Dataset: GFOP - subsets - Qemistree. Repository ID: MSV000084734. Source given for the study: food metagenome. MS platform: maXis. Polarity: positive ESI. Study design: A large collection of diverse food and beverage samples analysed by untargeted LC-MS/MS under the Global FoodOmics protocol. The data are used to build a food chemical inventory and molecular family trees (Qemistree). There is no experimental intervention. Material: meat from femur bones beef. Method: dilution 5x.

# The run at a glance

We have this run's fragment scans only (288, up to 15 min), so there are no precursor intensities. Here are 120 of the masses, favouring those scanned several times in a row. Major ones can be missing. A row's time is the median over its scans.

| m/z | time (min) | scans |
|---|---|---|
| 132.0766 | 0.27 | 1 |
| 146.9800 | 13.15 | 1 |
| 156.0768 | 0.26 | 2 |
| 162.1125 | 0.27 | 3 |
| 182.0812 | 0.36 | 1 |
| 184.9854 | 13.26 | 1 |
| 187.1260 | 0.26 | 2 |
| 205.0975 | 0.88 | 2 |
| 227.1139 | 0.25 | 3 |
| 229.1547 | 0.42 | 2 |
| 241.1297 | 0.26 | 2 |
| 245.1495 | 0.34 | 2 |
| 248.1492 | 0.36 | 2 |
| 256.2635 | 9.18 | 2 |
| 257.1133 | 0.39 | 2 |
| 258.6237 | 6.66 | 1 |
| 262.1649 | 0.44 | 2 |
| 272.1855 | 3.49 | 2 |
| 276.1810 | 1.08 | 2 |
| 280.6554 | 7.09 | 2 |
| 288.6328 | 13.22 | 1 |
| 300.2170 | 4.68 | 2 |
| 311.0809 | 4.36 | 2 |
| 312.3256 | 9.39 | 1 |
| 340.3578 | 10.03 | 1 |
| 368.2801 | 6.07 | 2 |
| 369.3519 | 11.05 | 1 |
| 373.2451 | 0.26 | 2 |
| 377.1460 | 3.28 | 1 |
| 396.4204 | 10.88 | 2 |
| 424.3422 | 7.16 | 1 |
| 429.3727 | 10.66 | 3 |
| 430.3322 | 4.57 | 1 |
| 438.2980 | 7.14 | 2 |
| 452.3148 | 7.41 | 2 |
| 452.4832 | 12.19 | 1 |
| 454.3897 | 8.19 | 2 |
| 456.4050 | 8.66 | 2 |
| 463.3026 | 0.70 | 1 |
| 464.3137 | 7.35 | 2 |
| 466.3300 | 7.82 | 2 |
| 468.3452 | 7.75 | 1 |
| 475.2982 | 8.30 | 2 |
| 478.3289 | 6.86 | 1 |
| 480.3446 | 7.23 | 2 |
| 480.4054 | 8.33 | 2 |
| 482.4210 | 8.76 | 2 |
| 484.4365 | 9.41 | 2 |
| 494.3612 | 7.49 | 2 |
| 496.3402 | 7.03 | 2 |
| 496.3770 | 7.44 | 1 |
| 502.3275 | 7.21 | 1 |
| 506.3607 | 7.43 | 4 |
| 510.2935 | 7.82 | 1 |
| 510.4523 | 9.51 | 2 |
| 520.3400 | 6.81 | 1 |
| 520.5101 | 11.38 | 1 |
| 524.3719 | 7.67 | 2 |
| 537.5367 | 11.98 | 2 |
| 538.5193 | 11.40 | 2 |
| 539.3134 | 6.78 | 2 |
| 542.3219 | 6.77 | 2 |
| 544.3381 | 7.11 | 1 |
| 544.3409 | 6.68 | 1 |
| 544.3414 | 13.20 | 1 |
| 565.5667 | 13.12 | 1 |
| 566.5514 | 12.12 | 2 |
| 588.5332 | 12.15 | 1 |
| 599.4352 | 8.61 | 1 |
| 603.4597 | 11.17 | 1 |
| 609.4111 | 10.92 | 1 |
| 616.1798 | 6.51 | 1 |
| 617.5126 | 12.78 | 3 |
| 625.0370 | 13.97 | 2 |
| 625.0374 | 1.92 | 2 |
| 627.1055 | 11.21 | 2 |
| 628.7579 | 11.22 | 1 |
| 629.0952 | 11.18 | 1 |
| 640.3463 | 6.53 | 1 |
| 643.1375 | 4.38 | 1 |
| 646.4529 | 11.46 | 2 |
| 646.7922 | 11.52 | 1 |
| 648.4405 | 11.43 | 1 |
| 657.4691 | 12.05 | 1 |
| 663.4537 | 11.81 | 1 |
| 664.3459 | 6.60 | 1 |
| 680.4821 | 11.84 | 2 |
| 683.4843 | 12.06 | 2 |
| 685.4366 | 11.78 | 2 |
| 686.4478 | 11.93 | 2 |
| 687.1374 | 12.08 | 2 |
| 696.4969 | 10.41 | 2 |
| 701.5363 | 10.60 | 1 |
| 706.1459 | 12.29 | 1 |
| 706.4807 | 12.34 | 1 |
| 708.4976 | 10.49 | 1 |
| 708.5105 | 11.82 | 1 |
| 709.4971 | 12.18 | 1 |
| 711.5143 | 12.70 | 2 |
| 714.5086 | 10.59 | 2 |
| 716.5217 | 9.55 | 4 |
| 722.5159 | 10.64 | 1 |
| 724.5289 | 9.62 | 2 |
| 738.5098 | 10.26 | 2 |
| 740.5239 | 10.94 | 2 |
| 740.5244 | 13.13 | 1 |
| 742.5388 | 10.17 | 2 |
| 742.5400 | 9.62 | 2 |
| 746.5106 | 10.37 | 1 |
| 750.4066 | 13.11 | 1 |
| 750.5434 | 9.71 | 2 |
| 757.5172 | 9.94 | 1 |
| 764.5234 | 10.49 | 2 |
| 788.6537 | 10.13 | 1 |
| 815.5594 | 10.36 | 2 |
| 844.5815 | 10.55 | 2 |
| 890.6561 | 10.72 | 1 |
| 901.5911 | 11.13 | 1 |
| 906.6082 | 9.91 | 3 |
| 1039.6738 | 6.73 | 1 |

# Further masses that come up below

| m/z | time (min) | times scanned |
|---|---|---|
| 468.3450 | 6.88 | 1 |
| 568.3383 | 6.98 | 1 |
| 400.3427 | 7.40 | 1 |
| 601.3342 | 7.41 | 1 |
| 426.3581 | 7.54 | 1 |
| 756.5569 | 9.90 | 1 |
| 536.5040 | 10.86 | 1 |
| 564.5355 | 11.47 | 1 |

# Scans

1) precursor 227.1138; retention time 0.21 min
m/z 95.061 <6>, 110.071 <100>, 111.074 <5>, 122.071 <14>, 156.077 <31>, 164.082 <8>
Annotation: [M+H]+, C9H14N4O3, NCCC(O)=NC(Cc1cnc[nH]1)C(=O)O, Carnosine [level 2].
Peaks:
  95.061 C5H7N2+ (loss of C4H8N2O3)
  110.071 C5H8N3+ histidine immonium
  122.071 C6H8N3+ (loss of C3H7NO3)
  156.077 C6H10N3O2+ (loss of C3H5NO)
  164.082 C8H10N3O+ (loss of CH5NO2)

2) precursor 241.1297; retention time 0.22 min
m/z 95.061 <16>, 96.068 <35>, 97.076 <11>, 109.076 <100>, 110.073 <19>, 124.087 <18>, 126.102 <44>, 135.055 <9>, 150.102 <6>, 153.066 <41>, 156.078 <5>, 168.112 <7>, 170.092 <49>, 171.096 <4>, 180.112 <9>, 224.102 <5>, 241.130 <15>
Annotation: Anserine, C10H16N4O3, [M+H]+, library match (level 2). SMILES Cn1cncc1CC(NC(=O)CCN)C(=O)O.
Peaks:
  95.061 C5H7N2+ from *Cc1cncn1C
  97.076 C5H9N2+ from *Cc1cncn1C
  109.076 C6H9N2+ (loss of C4H8N2O3)
  124.087 C6H10N3+ (loss of C4H7NO3)
  126.102 C6H12N3+ (loss of C4H5NO3)
  135.055 C7H7N2O+ (loss of C3H10N2O2)
  150.102 C8H12N3+ (loss of C2H5NO3)
  153.066 C7H9N2O2+ from *C(Cc1cncn1C)C(=O)O
  170.092 C7H12N3O2+ from *NC(Cc1cncn1C)C(=O)O
  241.130 precursor

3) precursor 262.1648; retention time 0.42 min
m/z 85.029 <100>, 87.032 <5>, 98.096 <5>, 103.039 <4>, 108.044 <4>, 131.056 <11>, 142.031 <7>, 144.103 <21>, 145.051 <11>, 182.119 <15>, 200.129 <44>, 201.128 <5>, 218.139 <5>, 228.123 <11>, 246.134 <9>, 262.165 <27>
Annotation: Fragments are those of a acylcarnitine. Mass fits CAR 5:0;O, C12H23NO5, as [M+H]+.
Peaks:
  85.029 C4H5O2+ (loss of C8H19NO3)
  98.096 C6H12N+ (loss of C6H12O5)
  103.039 C4H7O3+ (loss of C8H17NO2)
  108.044 C6H6NO+
  144.103 C7H14NO2+ (loss of C5H10O3)
  218.139 C10H20NO4+ (loss of C2H4O)
  228.123 C11H18NO4+
  246.134 C11H20NO5+ (loss of CH4)
  262.165 precursor

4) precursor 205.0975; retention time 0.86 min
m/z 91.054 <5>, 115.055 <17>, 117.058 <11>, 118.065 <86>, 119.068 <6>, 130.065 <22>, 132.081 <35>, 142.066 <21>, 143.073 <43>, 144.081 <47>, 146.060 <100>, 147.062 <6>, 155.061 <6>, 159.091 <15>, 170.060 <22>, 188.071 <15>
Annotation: [M+H]+ of Tryptophan (C11H12N2O2); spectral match. NC(Cc1c[nH]c2ccccc12)C(=O)O.
Peaks:
  91.054 C7H7+ (loss of C4H6N2O2)
  115.055 C9H7+ (loss of C2H6N2O2)
  117.058 C8H7N+•
  118.065 C8H8N+ from *c1c[nH]c2ccccc12
  130.065 C9H8N+ indolylmethyl (quinolinium)
  132.081 C9H10N+ from *Cc1c[nH]c2ccccc12
  142.066 C10H8N+ (loss of CH5NO2)
  143.073 C10H9N+•
  144.081 C10H10N+ (loss of CH3NO2)
  146.060 C9H8NO+ (loss of C2H5NO)
  159.091 C10H11N2+ tryptophan immonium
  170.060 C11H8NO+ (loss of H2O + NH3)
  188.071 C11H10NO2+ (loss of NH3)

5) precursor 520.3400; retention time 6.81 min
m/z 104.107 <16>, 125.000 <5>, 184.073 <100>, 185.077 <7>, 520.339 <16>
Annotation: Fragments are those of a lysophosphatidylcholine. Mass fits LPC 18:2, C26H50NO7P, as [M+H]+.
Peaks:
  104.107 C5H14NO+
  125.000 C2H6O4P+
  184.073 C5H15NO4P+
  520.339 precursor

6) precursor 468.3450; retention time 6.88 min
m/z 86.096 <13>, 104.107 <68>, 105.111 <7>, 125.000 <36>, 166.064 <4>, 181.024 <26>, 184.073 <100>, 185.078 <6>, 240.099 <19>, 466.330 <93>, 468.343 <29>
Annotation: A weak lead: LPC O-15:0, C23H50NO6P, [M+H]+. (p = 0.61).
Peaks:
  86.096 C5H12N+
  104.107 C5H14NO+
  125.000 C2H6O4P+
  184.073 C5H15NO4P+
  240.099 C8H19NO5P+
  468.343 precursor

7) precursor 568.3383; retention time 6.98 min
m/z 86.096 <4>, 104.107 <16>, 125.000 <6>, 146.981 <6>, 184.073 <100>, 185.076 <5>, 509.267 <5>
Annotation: Probably LPC 22:6, C30H50NO7P, as [M+H]+. (p = 0.83).
Peaks:
  86.096 C5H12N+
  104.107 C5H14NO+
  125.000 C2H6O4P+
  184.073 C5H15NO4P+
  509.267 C27H42O7P+ (loss of C3H9N)

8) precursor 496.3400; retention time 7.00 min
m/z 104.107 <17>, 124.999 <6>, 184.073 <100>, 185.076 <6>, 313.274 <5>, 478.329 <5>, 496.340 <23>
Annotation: [M+H]+ of LPC 16:0, C24H50NO7P (rule-based lipid annotation).
Peaks:
  104.107 C5H14NO+
  124.999 C2H6O4P+
  184.073 C5H15NO4P+
  313.274 C19H37O3+ (loss of C5H14NO4P)
  478.329 C24H49NO6P+ (loss of H2O)
  496.340 precursor

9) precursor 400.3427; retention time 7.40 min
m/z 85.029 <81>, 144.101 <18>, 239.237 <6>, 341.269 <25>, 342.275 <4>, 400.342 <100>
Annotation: acylcarnitine; CAR 16:0; C23H45NO4; [M+H]+.
Peaks:
  85.029 C4H5O2+
  239.237 C16H31O+ (loss of C7H15NO3)
  341.269 C20H37O4+ (loss of C3H9N)
  400.342 precursor

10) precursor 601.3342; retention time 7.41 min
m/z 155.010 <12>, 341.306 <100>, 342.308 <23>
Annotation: Probably LPI 18:0, C27H53O12P, as [M+H]+. (p = 0.78).
Peaks:
  155.010 C3H8O5P+
  341.306 C21H41O3+

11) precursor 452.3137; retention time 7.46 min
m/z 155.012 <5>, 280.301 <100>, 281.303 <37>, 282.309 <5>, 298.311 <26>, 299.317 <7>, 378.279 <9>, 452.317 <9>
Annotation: A weak lead: LPE O-17:1, C22H46NO6P, [M+H]+. (p = 0.62).
Peaks:
  280.301 C19H38N+ (loss of C3H9O6P)
  298.311 C19H40NO+ (loss of C3H7O5P)
  452.317 precursor

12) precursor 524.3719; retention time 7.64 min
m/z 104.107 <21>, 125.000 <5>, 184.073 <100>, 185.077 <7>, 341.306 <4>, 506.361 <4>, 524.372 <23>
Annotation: lysophosphatidylcholine; LPC 18:0; C26H54NO7P; [M+H]+.
Peaks:
  104.107 C5H14NO+
  125.000 C2H6O4P+
  184.073 C5H15NO4P+
  341.306 C21H41O3+ (loss of C5H14NO4P)
  506.361 C26H53NO6P+ (loss of H2O)
  524.372 precursor

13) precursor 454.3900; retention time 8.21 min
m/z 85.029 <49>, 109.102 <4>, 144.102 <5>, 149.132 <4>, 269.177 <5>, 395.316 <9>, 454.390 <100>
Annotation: CAR 20:1, C27H51NO4, [M+H]+; acylcarnitine by its class-specific fragments. The chain is known only by its carbons and double bonds.
Peaks:
  85.029 C4H5O2+
  109.102 C8H13+
  144.102 C7H14NO2+
  149.132 C11H17+
  395.316 C24H43O4+ (loss of C3H9N)
  454.390 precursor

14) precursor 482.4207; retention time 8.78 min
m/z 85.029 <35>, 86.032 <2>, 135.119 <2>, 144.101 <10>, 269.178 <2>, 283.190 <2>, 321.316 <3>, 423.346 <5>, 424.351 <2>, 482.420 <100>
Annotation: Level 3: CAR 22:1 | C29H55NO4 | [M+H]+. Double-bond position and branching are not determined.
Peaks:
  85.029 C4H5O2+
  144.101 C7H14NO2+
  283.190 C16H27O4+ (loss of C13H29N)
  321.316 C22H41O+ (loss of C7H15NO3)
  423.346 C26H47O4+ (loss of C3H9N)
  482.420 precursor

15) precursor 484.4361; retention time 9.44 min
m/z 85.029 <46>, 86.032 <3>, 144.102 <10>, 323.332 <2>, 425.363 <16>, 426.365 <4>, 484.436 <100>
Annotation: CAR 22:0, C29H57NO4, [M+H]+; acylcarnitine by its class-specific fragments.
Peaks:
  85.029 C4H5O2+
  144.102 C7H14NO2+
  323.332 C22H43O+ (loss of C7H15NO3)
  425.363 C26H49O4+ (loss of C3H9N)
  484.436 precursor

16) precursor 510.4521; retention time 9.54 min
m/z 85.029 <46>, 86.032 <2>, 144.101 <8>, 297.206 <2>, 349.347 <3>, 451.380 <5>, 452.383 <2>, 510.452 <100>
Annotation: Lipid: CAR 24:1 (C31H59NO4, [M+H]+). Double-bond position and branching are not determined.
Peaks:
  85.029 C4H5O2+
  144.101 C7H14NO2+
  297.206 C17H29O4+
  349.347 C24H45O+ (loss of C7H15NO3)
  451.380 C28H51O4+ (loss of C3H9N)
  510.452 precursor

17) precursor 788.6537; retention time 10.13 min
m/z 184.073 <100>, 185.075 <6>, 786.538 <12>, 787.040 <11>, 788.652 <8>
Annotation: Level 3: PC O-37:1 | C45H90NO7P | [M+H]+. Sum composition; the individual chains are not resolved.
Peaks:
  184.073 C5H15NO4P+
  788.652 precursor

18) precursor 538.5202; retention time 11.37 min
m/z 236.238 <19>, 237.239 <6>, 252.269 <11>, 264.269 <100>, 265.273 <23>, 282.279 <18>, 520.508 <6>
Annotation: Fragments are those of a ceramide. Mass fits Cer 18:1;O2/16:0, C34H67NO3, as [M+H]+.
Peaks:
  236.238 C16H30N+
  252.269 C17H34N+
  264.269 C18H34N+
  282.279 C18H36NO+
  520.508 C34H66NO2+ (loss of H2O)

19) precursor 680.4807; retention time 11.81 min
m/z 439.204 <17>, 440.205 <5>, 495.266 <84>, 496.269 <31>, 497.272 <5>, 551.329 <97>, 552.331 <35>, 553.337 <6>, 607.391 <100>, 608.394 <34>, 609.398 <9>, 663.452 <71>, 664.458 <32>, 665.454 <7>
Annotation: Likely Tris(2,4-di-tert-butylphenyl)phosphate, CC(C)(C)c1ccc(OP(=O)(Oc2ccc(C(C)(C)C)cc2C(C)(C)C)Oc2ccc(C(C)(C)C)cc2C(C)(C)C)c(C(C)(C)C)c1 (C42H63O4P, [M+NH4]+). (p = 0.80). Class: Organic phosphoric acids and derivatives.
Peaks:
  439.204 C26H32O4P+
  495.266 C30H40O4P+ (loss of C12H27N)
  551.329 C34H48O4P+ (loss of C8H19N)
  607.391 C38H56O4P+ (loss of C4H11N)
  663.452 C42H64O4P+ (loss of NH3)
Candidates for C42H63O4P [M+NH4]+, with the chance of each:
  Tris(2,4-di-tert-butylphenyl)phosphate, CC(C)(C)c1ccc(OP(=O)(Oc2ccc(C(C)(C)C)cc2C(C)(C)C)Oc2ccc(C(C)(C)C)cc2C(C)(C)C)c(C(C)(C)C)c1 (80%)
  something else (20%)

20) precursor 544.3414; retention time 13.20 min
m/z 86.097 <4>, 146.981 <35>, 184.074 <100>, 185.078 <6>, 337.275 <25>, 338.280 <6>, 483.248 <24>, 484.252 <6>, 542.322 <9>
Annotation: Probably LPC 20:4, C28H50NO7P, as [M+H]+. (p = 0.71).
Peaks:
  86.097 C5H12N+
  184.074 C5H15NO4P+
  337.275 C21H37O3+

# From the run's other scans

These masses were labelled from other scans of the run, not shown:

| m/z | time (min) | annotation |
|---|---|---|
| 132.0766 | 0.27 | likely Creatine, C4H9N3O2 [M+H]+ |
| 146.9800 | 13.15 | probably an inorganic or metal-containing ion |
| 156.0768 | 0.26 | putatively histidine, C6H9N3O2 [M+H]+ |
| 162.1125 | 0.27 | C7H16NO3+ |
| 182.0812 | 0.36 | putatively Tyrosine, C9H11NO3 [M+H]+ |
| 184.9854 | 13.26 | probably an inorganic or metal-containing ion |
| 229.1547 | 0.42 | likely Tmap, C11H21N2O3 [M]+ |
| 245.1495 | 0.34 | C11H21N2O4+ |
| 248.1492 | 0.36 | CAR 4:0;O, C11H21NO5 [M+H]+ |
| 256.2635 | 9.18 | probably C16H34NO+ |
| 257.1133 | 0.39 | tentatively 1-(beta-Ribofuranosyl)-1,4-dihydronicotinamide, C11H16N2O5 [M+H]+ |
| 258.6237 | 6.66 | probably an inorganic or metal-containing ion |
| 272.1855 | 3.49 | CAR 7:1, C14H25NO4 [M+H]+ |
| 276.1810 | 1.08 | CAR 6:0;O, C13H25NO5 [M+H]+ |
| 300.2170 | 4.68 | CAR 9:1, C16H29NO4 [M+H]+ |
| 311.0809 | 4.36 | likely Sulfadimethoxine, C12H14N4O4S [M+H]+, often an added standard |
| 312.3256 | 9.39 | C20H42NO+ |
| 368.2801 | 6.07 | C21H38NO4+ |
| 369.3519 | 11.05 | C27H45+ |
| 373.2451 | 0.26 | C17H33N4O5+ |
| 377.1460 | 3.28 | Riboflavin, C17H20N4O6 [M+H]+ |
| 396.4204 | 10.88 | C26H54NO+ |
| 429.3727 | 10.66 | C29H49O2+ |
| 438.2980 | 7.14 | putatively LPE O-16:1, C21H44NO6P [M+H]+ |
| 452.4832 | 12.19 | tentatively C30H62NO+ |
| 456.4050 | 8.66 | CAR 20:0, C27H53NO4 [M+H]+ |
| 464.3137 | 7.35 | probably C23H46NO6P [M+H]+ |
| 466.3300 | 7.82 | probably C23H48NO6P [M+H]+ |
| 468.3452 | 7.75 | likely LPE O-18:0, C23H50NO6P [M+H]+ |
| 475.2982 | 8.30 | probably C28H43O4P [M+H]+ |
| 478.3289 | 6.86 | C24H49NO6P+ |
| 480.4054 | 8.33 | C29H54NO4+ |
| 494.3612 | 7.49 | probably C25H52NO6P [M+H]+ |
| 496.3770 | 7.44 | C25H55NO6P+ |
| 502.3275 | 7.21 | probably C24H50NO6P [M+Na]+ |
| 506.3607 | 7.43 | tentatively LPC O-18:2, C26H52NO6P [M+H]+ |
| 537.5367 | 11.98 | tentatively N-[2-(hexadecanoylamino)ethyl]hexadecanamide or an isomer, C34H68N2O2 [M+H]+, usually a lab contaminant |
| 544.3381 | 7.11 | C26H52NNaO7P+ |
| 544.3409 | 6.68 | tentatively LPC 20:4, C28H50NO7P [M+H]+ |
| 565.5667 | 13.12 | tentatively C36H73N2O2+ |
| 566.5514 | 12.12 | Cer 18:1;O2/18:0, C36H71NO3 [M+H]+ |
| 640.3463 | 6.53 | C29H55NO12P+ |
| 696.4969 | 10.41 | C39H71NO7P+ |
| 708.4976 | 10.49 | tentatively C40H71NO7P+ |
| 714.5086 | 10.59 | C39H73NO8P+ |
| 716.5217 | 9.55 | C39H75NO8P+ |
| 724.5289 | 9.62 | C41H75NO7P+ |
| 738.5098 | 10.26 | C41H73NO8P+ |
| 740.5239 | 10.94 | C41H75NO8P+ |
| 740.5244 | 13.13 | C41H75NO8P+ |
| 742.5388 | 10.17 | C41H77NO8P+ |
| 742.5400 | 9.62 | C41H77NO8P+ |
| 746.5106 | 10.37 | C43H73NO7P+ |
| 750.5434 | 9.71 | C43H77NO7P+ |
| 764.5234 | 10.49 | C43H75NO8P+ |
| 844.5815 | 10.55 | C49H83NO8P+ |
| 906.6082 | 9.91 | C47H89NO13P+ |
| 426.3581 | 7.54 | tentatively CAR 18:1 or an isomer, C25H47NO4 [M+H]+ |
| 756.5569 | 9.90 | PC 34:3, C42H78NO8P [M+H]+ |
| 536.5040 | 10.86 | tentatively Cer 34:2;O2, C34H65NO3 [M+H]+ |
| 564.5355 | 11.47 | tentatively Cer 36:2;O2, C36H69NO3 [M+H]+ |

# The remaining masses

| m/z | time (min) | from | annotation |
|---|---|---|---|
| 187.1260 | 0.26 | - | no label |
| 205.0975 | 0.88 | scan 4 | putatively Tryptophan, C11H12N2O2 [M+H]+ |
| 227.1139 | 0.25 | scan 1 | putatively Carnosine, C9H14N4O3 [M+H]+ |
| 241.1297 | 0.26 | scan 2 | putatively Anserine, C10H16N4O3 [M+H]+ |
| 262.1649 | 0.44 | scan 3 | CAR 5:0;O, C12H23NO5 [M+H]+ |
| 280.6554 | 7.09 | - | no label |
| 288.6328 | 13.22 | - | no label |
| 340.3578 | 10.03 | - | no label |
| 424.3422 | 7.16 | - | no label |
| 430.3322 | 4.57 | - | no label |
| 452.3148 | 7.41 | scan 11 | tentatively LPE O-17:1, C22H46NO6P [M+H]+ |
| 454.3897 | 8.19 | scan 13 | CAR 20:1, C27H51NO4 [M+H]+ |
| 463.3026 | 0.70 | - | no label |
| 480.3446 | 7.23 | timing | probably [M+H]+ of the molecule that gives 502.3275 (C24H50NO6P) |
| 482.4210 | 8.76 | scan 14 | CAR 22:1, C29H55NO4 [M+H]+ |
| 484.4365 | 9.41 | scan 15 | CAR 22:0, C29H57NO4 [M+H]+ |
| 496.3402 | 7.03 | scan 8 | LPC 16:0, C24H50NO7P [M+H]+ |
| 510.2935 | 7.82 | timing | probably [M+2Na-H]+ of the molecule that gives 466.3300 (C23H48NO6P) |
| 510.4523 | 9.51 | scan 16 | CAR 24:1, C31H59NO4 [M+H]+ |
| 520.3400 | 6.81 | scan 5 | LPC 18:2, C26H50NO7P [M+H]+ |
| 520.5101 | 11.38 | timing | probably [M+H-H2O]+ of the molecule that gives 538.5193 (Cer 18:1;O2/16:0) |
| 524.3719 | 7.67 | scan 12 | LPC 18:0, C26H54NO7P [M+H]+ |
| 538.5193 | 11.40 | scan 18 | Cer 18:1;O2/16:0, C34H67NO3 [M+H]+ |
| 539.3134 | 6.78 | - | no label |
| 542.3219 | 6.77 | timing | probably [M+Na]+ of the molecule that gives 520.3400 (LPC 18:2) |
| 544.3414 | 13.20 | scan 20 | likely LPC 20:4, C28H50NO7P [M+H]+ |
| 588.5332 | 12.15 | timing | probably [M+Na]+ of the molecule that gives 566.5514 (Cer 18:1;O2/18:0) |
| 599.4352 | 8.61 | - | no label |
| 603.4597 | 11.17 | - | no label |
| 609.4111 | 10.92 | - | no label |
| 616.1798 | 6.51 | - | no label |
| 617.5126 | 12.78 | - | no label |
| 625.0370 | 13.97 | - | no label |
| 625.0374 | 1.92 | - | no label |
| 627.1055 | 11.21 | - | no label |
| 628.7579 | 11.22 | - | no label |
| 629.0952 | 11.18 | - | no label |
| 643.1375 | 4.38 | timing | probably [2M+Na]+ of the molecule that gives 311.0809 (likely Sulfadimethoxine), often an added standard |
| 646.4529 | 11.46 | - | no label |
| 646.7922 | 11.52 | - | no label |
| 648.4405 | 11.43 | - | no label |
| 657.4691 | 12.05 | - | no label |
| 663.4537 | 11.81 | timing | probably [M+H]+ of the molecule that gives 680.4821 (likely Tris(2,4-di-tert-butylphenyl)phosphate), usually a lab contaminant |
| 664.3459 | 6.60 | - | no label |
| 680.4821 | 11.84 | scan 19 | likely Tris(2,4-di-tert-butylphenyl)phosphate, C42H63O4P [M+NH4]+, usually a lab contaminant |
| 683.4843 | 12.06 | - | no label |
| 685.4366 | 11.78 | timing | probably [M+Na]+ of the molecule that gives 680.4821 (likely Tris(2,4-di-tert-butylphenyl)phosphate), usually a lab contaminant |
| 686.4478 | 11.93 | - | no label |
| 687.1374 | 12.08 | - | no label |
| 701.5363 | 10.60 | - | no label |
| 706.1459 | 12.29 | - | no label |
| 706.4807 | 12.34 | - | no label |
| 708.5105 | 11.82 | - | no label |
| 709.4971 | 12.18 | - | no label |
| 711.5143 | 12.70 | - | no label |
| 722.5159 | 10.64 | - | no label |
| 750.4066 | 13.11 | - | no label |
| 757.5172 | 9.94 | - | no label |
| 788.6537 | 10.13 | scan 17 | PC O-37:1, C45H90NO7P [M+H]+ |
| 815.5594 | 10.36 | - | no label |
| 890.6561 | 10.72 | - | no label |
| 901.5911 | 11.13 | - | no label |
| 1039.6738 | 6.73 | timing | probably [2M+H]+ of the molecule that gives 520.3400 (LPC 18:2) |
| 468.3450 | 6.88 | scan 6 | tentatively LPC O-15:0, C23H50NO6P [M+H]+ |
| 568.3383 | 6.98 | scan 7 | likely LPC 22:6, C30H50NO7P [M+H]+ |
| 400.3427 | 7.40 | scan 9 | CAR 16:0, C23H45NO4 [M+H]+ |
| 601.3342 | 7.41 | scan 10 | likely LPI 18:0, C27H53O12P [M+H]+ |

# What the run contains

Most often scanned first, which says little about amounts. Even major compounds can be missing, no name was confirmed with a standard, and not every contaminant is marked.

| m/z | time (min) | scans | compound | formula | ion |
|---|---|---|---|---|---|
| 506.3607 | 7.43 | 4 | tentatively LPC O-18:2 | C26H52NO6P | [M+H]+ |
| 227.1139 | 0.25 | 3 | putatively Carnosine | C9H14N4O3 | [M+H]+ |
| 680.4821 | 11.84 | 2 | likely Tris(2,4-di-tert-butylphenyl)phosphate, usually a lab contaminant | C42H63O4P | [M+NH4]+ |
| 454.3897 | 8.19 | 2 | CAR 20:1 | C27H51NO4 | [M+H]+ |
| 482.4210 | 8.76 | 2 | CAR 22:1 | C29H55NO4 | [M+H]+ |
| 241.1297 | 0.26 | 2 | putatively Anserine | C10H16N4O3 | [M+H]+ |
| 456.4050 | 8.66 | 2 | CAR 20:0 | C27H53NO4 | [M+H]+ |
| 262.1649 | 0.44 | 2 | CAR 5:0;O | C12H23NO5 | [M+H]+ |
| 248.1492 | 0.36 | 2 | CAR 4:0;O | C11H21NO5 | [M+H]+ |
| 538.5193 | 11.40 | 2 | Cer 18:1;O2/16:0 | C34H67NO3 | [M+H]+ |
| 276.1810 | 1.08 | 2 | CAR 6:0;O | C13H25NO5 | [M+H]+ |
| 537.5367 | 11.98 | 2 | tentatively N-[2-(hexadecanoylamino)ethyl]hexadecanamide or an isomer, usually a lab contaminant | C34H68N2O2 | [M+H]+ |
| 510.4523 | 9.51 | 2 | CAR 24:1 | C31H59NO4 | [M+H]+ |
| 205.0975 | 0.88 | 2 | putatively Tryptophan | C11H12N2O2 | [M+H]+ |
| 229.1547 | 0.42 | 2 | likely Tmap | C11H21N2O3 | [M]+ |
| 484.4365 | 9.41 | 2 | CAR 22:0 | C29H57NO4 | [M+H]+ |
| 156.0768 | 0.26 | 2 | putatively histidine | C6H9N3O2 | [M+H]+ |
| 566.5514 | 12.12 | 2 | Cer 18:1;O2/18:0 | C36H71NO3 | [M+H]+ |
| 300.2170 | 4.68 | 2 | CAR 9:1 | C16H29NO4 | [M+H]+ |
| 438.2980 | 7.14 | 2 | putatively LPE O-16:1 | C21H44NO6P | [M+H]+ |
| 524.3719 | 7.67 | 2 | LPC 18:0 | C26H54NO7P | [M+H]+ |
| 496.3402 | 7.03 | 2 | LPC 16:0 | C24H50NO7P | [M+H]+ |
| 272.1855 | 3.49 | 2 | CAR 7:1 | C14H25NO4 | [M+H]+ |
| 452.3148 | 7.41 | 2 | tentatively LPE O-17:1 | C22H46NO6P | [M+H]+ |
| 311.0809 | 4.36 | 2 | likely Sulfadimethoxine, often an added standard | C12H14N4O4S | [M+H]+ |
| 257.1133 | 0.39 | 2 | tentatively 1-(beta-Ribofuranosyl)-1,4-dihydronicotinamide | C11H16N2O5 | [M+H]+ |
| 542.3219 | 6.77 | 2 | LPC 18:2 | C26H50NO7P | probably [M+Na]+ |
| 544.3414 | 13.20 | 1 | likely LPC 20:4 | C28H50NO7P | [M+H]+ |
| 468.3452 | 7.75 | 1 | likely LPE O-18:0 | C23H50NO6P | [M+H]+ |
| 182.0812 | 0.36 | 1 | putatively Tyrosine | C9H11NO3 | [M+H]+ |
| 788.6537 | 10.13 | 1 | PC O-37:1 | C45H90NO7P | [M+H]+ |
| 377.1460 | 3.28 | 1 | Riboflavin | C17H20N4O6 | [M+H]+ |
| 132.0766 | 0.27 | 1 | likely Creatine | C4H9N3O2 | [M+H]+ |
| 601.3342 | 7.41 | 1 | likely LPI 18:0 | C27H53O12P | [M+H]+ |
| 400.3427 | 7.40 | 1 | CAR 16:0 | C23H45NO4 | [M+H]+ |
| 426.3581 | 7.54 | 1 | tentatively CAR 18:1 or an isomer | C25H47NO4 | [M+H]+ |
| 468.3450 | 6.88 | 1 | tentatively LPC O-15:0 | C23H50NO6P | [M+H]+ |
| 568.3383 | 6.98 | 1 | likely LPC 22:6 | C30H50NO7P | [M+H]+ |
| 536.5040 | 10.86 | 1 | tentatively Cer 34:2;O2 | C34H65NO3 | [M+H]+ |
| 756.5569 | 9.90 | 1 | PC 34:3 | C42H78NO8P | [M+H]+ |
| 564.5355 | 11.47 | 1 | tentatively Cer 36:2;O2 | C36H69NO3 | [M+H]+ |